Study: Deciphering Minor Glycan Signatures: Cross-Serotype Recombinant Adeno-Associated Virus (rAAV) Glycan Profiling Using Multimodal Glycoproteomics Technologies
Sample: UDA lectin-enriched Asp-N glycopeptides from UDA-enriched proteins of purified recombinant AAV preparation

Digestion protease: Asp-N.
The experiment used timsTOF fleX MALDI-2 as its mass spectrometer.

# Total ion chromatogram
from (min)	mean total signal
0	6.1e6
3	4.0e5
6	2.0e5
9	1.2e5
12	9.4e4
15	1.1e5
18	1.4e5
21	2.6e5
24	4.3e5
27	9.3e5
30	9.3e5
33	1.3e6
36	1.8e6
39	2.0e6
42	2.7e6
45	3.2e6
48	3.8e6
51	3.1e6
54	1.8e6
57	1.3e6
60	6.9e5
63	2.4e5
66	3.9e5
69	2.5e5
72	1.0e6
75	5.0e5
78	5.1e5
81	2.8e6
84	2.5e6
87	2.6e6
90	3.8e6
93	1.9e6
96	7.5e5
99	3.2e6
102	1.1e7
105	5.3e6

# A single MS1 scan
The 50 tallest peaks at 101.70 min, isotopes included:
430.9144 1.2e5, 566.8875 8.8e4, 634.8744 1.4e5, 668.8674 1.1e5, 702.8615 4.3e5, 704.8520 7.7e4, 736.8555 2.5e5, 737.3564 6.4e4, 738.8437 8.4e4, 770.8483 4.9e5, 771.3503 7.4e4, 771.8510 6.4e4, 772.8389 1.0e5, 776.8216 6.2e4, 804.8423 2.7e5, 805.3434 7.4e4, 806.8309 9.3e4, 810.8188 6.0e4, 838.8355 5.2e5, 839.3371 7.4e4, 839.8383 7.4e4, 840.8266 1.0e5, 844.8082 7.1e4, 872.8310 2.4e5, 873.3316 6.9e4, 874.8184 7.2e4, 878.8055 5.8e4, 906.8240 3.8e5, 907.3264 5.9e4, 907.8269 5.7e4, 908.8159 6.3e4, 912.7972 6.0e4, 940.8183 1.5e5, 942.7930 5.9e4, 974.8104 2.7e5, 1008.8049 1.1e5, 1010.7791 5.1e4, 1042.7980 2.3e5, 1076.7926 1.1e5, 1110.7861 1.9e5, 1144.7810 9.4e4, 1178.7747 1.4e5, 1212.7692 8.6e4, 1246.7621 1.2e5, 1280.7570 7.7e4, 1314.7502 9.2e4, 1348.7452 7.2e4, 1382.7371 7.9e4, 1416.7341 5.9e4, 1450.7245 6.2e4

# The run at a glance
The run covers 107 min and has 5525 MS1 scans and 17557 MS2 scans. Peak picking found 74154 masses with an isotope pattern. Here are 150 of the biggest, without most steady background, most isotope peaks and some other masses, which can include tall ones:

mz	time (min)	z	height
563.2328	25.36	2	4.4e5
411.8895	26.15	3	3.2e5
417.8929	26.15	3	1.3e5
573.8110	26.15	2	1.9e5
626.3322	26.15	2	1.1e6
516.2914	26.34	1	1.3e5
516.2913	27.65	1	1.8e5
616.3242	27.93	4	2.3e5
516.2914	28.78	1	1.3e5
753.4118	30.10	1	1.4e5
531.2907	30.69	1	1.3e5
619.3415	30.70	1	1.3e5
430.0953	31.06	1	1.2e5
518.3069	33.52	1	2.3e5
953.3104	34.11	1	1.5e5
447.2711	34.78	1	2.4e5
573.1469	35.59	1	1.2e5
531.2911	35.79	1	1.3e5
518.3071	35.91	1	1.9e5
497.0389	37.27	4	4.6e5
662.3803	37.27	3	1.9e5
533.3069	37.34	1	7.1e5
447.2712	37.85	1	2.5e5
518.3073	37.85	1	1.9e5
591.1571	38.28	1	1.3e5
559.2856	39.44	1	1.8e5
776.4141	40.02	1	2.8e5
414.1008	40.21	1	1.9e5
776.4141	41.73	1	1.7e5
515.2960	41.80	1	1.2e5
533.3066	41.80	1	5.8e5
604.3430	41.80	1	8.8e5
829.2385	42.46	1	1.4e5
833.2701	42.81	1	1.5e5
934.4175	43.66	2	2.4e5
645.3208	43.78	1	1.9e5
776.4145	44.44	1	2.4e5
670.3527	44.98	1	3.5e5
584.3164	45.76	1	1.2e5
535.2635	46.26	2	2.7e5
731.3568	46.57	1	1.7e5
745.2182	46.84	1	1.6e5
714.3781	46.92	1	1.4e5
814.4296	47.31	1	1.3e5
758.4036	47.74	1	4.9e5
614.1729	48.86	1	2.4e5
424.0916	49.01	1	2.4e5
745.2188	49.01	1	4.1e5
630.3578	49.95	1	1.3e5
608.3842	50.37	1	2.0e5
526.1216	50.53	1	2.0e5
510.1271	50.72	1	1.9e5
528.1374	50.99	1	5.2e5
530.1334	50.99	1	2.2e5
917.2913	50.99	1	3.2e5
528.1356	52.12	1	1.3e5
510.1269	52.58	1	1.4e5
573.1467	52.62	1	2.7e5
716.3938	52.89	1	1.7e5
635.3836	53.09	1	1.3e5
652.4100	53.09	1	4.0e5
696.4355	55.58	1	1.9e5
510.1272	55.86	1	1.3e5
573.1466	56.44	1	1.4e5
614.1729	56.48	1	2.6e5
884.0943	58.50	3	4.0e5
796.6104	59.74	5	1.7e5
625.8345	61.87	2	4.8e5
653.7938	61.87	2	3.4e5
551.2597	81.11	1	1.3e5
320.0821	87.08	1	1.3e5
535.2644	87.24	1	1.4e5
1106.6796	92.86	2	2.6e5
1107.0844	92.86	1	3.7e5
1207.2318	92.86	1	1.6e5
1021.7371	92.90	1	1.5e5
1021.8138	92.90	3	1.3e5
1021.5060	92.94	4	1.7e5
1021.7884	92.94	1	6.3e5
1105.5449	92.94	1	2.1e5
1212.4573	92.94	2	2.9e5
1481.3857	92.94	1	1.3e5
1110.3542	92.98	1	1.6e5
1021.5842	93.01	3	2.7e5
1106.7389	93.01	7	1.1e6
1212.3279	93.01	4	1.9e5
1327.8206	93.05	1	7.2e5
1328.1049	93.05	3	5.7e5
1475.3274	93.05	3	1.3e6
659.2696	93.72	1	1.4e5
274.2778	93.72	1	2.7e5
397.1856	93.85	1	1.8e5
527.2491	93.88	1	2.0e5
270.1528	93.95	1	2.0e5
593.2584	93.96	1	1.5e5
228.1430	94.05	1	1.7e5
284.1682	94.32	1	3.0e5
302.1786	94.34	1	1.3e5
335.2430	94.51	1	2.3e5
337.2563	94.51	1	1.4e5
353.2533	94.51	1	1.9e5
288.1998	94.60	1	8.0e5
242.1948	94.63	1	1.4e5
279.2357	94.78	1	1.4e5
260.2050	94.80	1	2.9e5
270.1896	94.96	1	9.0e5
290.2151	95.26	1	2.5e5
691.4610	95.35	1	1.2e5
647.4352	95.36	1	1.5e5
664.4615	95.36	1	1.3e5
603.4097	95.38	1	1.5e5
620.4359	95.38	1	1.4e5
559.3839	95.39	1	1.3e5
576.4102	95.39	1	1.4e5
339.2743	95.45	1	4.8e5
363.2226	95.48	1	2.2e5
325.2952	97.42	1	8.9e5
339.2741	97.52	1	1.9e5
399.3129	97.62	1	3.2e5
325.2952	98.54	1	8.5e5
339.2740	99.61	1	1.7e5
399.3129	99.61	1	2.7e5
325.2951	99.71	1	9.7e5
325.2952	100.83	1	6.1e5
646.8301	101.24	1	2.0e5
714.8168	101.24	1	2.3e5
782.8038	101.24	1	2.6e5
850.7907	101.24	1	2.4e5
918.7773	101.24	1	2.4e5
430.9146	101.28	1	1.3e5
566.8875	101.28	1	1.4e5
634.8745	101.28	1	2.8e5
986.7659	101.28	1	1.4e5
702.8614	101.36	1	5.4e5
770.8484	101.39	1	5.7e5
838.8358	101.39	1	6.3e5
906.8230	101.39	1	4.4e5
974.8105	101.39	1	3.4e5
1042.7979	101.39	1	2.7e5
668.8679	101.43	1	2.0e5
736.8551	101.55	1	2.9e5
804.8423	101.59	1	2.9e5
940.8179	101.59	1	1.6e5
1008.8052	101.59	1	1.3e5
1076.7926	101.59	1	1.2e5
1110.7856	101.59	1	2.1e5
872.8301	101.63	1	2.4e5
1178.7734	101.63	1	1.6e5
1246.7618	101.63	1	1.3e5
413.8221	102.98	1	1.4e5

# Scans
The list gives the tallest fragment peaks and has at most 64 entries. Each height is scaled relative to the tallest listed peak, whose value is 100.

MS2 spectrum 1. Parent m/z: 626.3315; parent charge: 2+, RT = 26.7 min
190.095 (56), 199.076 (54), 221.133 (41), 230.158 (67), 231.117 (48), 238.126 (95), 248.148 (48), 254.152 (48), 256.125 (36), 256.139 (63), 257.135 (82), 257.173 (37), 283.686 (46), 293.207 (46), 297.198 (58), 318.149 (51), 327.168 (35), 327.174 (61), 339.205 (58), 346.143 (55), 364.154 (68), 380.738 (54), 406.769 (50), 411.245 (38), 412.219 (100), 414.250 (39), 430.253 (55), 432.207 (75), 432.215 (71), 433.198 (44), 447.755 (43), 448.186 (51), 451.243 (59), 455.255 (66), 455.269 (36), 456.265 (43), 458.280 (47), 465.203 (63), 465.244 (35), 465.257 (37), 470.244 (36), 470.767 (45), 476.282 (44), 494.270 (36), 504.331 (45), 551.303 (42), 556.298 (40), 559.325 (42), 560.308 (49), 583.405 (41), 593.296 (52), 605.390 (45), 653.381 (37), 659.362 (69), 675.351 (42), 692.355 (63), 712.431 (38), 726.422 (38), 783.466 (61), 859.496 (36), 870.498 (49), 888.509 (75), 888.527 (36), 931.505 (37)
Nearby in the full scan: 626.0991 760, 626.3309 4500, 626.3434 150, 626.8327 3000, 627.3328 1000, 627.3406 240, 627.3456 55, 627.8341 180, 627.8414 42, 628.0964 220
Putative IDs: {"DTFTKVKPSAAS": "25%"}
Assigned peaks: 888.509 is y9, 432.207 is y5, 659.362 is y7, 364.154 is b3, 692.355 is b6, 465.203 is b4, 346.143 is b3-H2O, 593.296 is b5, 560.308 is y6, 870.498 is y9-H2O, 494.270 is b9-NH3(2+), 327.168 is int(PSAA)

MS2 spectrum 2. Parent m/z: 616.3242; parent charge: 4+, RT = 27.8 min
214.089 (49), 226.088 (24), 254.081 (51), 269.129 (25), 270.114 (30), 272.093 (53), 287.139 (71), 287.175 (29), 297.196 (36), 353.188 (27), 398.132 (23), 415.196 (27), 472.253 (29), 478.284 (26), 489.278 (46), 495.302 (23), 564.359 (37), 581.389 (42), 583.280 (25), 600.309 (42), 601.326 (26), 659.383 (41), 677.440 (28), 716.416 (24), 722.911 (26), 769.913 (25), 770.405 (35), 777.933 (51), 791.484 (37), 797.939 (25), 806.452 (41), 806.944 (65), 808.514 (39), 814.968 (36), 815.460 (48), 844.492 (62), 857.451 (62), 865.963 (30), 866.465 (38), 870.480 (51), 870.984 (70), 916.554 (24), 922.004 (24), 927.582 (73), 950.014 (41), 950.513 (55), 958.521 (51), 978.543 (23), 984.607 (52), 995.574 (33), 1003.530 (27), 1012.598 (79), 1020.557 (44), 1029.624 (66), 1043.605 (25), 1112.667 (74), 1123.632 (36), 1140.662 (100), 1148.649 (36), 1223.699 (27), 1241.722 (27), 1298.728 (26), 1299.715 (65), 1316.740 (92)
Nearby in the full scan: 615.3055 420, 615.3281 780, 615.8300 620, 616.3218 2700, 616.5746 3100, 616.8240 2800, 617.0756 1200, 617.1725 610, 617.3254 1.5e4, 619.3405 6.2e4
Putative IDs: {"DSSSGIGKTGQQPAKKRLNFGQTG": "90%"}
Assigned peaks: 1316.740 is y12, 287.139 is y3-H2O, 1299.715 is y12-NH3, 806.944 is y15-NH3(2+), 857.451 is y16-NH3(2+), 950.513 is y18-NH3(2+) isotope, 272.093 is b3-H2O, 958.521 is y18(2+), 777.933 is y14-H2O(2+), 815.460 is y15(2+), 1020.557 is y9, 581.389 is int(PAKKR), 806.452 is y15-H2O(2+), 950.014 is y18-NH3(2+), 866.465 is y16(2+) isotope, 1148.649 is y10, 865.963 is y16(2+), 1003.530 is y9-NH3, 1298.728 is y12-H2O, 722.911 is y13(2+)

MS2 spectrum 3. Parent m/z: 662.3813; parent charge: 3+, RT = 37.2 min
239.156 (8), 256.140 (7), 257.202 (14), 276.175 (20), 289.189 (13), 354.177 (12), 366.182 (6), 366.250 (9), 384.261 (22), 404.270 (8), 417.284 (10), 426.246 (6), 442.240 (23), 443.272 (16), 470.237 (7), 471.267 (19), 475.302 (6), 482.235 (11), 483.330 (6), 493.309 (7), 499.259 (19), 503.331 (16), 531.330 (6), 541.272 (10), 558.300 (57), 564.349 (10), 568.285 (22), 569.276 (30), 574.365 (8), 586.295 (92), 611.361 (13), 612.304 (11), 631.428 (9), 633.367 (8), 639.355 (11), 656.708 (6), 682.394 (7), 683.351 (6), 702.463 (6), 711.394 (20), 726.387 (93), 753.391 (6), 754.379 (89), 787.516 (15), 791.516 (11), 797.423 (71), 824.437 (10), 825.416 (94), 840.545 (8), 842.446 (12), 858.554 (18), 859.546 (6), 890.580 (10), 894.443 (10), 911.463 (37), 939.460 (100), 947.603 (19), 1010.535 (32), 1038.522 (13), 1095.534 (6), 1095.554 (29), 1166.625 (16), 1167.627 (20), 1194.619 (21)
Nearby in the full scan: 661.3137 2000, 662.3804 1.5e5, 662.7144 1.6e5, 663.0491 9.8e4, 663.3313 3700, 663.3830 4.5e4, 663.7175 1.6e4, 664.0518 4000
Putative IDs: {"DAVRGSPAANVGVKVFKKAA": "99%"}
Assigned peaks: 939.460 is b10, 825.416 is b9, 726.387 is a8, 586.295 is b6, 754.379 is b8, 797.423 is a9, 558.300 is a6, 911.463 is a10, 1010.535 is a11, 569.276 is b6-NH3, 1095.554 is b12, 442.240 is b4, 384.261 is int(VGVK), 568.285 is b6-H2O, 1194.619 is b13, 1167.627 is a13 isotope, 711.394 is b15(2+), 499.259 is b5, 947.603 is y9, 471.267 is a5, 1166.625 is a13, 503.331 is int(KVFK), 289.189 is y3, 1038.522 is b11, 354.177 is int(PAAN), 482.235 is b5-NH3, 791.516 is y7, 417.284 is y4, 564.349 is y5, 890.580 is y8, 470.237 is b10(2+), 656.708 is precursor-NH3(3+), 475.302 is int(FKKA), 683.351 is b7

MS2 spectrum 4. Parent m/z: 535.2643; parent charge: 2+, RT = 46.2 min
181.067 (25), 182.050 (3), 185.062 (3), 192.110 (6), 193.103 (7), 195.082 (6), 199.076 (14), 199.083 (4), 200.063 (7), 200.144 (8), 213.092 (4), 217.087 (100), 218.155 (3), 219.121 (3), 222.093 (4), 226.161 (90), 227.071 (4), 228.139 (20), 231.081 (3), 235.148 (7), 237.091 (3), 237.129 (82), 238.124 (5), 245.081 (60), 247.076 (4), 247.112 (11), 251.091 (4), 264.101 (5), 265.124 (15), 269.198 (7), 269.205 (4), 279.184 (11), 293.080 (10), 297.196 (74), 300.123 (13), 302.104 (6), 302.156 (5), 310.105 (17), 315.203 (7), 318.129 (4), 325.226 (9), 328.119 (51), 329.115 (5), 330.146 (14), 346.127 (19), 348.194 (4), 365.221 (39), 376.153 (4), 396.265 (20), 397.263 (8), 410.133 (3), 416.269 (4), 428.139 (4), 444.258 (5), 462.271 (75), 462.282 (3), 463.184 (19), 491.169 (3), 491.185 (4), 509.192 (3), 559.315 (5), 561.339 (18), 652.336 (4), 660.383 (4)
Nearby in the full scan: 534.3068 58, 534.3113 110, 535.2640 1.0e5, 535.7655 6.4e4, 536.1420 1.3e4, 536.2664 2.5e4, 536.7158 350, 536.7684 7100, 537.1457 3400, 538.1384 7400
Putative IDs: {"DETYVPKAF": "98%"}
Assigned peaks: 217.087 is a2, 237.129 is y2, 462.271 is y4, 297.196 is int(PKA), 245.081 is b2, 328.119 is b3-H2O, 365.221 is y3, 396.265 is int(VPKA), 346.127 is b3, 561.339 is y5, 325.226 is int(VPK), 348.194 is y3-NH3, 491.185 is b4-H2O, 227.071 is b2-H2O, 318.129 is a3, 509.192 is b4

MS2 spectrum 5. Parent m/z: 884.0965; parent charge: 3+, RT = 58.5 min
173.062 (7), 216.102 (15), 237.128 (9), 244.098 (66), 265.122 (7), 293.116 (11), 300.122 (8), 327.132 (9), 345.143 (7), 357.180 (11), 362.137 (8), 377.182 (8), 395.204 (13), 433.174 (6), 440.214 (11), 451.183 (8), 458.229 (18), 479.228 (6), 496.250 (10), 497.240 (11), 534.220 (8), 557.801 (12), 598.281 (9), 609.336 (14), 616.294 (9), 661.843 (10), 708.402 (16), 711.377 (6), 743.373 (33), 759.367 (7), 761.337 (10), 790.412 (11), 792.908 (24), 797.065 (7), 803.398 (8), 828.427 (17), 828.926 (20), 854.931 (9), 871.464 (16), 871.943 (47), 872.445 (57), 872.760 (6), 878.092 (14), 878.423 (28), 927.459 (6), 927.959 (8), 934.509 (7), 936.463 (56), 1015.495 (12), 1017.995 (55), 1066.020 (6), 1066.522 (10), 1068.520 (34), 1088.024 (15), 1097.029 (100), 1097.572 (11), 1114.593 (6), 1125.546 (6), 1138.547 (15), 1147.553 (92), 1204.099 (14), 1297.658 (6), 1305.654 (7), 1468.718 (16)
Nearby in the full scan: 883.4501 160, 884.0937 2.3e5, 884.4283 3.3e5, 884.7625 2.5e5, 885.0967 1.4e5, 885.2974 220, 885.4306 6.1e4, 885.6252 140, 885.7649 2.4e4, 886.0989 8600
Putative IDs: {"DGALTGTYESAVGNAESRYVLTGRY": "99%"}
Assigned peaks: 1097.029 is y20(2+), 1147.553 is y21(2+), 872.445 is y16(2+) isotope, 936.463 is y17(2+), 1017.995 is y18(2+), 871.943 is y16(2+), 1068.520 is y19(2+), 743.373 is y13(2+), 878.423 is precursor-NH3(3+), 792.908 is y14(2+), 828.926 is y15(2+) isotope, 828.427 is y15(2+), 1468.718 is y13-NH3, 708.402 is y6, 871.464 is y7, 1138.547 is y21-H2O(2+), 1088.024 is y20-H2O(2+), 1204.099 is y22(2+), 878.092 is precursor-H2O(3+), 609.336 is y5, 395.204 is y3, 557.801 is y9(2+), 1097.572 is y9-NH3, 357.180 is b4, 440.214 is b5-H2O, 496.250 is y4, 761.337 is b8-H2O, 616.294 is b7, 598.281 is b7-H2O, 927.959 is y17-NH3(2+), 451.183 is int(GTYE), 479.228 is y4-NH3, 927.459 is y17-H2O(2+), 1297.658 is y11-NH3, 1114.593 is y9

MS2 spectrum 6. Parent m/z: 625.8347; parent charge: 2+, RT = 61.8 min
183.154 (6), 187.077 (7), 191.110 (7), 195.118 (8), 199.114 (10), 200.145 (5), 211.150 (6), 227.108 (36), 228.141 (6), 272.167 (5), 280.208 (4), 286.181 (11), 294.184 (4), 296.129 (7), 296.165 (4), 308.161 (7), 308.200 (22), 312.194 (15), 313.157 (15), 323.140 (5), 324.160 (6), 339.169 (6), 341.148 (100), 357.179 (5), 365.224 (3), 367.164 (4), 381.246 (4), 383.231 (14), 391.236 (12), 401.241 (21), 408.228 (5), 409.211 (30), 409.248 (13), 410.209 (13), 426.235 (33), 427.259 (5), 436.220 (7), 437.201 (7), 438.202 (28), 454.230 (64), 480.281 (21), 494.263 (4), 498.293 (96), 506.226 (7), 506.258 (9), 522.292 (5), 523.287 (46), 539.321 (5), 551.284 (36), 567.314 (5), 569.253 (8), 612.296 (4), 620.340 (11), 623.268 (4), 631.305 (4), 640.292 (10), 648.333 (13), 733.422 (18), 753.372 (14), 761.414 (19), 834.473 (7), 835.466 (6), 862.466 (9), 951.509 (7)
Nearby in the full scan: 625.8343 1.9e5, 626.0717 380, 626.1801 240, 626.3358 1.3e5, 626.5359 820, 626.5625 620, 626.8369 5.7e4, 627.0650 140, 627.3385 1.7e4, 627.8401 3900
Putative IDs: {"DAIPENLPPLTA": "90%"}
Assigned peaks: 498.293 is y5, 454.230 is int(IPEN), 551.284 is int(PENLP), 480.281 is y5-H2O, 401.241 is y4, 753.372 is b7, 383.231 is y4-H2O, 648.333 is int(PENLPP), 286.181 is y3-H2O, 640.292 is b6, 951.509 is y9, 623.268 is b6-NH3, 612.296 is a6

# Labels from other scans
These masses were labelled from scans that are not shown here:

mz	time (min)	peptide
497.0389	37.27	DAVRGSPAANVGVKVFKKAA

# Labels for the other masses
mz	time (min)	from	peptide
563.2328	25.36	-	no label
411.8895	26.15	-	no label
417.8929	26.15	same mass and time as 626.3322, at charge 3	DTFTKVKPSAAS (only a guess)
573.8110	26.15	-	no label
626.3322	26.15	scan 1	DTFTKVKPSAAS (only a guess)
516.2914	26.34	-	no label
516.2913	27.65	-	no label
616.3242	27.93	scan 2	DSSSGIGKTGQQPAKKRLNFGQTG
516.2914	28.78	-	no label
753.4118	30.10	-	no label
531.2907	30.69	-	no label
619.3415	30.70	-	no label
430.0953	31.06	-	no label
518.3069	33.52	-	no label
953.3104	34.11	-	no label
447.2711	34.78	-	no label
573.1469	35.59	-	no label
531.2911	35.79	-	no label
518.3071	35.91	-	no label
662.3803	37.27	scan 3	DAVRGSPAANVGVKVFKKAA
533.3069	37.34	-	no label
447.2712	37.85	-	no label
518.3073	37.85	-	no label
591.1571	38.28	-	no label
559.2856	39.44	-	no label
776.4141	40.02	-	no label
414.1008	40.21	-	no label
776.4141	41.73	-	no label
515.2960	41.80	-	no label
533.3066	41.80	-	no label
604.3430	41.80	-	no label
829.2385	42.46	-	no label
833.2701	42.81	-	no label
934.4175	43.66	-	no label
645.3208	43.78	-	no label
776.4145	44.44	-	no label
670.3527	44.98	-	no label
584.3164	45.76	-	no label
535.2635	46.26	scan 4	DETYVPKAF
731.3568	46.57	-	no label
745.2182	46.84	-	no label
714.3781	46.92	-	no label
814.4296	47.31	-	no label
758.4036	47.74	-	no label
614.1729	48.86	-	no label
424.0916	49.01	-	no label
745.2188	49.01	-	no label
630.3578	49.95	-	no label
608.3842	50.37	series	probably a PEG-type polymer or detergent, one of a series with steps of C2H4O
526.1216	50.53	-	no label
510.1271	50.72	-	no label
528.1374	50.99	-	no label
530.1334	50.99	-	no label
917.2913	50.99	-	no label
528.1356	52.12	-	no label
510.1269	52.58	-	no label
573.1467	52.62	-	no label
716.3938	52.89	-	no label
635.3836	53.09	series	probably a PEG-type polymer or detergent, one of a series with steps of C2H4O
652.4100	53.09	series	probably a PEG-type polymer or detergent, one of a series with steps of C2H4O
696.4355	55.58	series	probably a PEG-type polymer or detergent, one of a series with steps of C2H4O
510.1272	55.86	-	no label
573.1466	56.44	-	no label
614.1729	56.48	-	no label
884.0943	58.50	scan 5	DGALTGTYESAVGNAESRYVLTGRY
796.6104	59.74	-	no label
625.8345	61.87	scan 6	DAIPENLPPLTA
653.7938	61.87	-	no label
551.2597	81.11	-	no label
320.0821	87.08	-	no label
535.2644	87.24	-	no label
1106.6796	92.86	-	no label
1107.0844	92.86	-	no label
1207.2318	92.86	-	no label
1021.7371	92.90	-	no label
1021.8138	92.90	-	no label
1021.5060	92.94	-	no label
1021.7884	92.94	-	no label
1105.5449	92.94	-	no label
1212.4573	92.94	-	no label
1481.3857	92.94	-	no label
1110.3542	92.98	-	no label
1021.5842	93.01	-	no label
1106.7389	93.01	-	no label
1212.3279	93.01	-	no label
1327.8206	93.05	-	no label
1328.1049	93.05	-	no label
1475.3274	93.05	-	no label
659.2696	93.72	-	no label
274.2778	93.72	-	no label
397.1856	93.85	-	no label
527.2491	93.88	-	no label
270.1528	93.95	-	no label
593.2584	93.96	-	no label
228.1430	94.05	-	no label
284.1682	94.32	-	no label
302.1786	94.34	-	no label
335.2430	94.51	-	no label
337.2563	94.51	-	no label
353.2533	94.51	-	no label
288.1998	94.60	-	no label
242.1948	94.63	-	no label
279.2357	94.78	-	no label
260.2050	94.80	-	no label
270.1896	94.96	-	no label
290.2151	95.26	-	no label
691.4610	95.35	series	probably a PEG-type polymer or detergent, one of a series with steps of C2H4O
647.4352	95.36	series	probably a PEG-type polymer or detergent, one of a series with steps of C2H4O
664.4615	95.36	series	probably a PEG-type polymer or detergent, one of a series with steps of C2H4O
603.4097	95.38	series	probably a PEG-type polymer or detergent, one of a series with steps of C2H4O
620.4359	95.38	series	probably a PEG-type polymer or detergent, one of a series with steps of C2H4O
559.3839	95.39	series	probably a PEG-type polymer or detergent, one of a series with steps of C2H4O
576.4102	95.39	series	probably a PEG-type polymer or detergent, one of a series with steps of C2H4O
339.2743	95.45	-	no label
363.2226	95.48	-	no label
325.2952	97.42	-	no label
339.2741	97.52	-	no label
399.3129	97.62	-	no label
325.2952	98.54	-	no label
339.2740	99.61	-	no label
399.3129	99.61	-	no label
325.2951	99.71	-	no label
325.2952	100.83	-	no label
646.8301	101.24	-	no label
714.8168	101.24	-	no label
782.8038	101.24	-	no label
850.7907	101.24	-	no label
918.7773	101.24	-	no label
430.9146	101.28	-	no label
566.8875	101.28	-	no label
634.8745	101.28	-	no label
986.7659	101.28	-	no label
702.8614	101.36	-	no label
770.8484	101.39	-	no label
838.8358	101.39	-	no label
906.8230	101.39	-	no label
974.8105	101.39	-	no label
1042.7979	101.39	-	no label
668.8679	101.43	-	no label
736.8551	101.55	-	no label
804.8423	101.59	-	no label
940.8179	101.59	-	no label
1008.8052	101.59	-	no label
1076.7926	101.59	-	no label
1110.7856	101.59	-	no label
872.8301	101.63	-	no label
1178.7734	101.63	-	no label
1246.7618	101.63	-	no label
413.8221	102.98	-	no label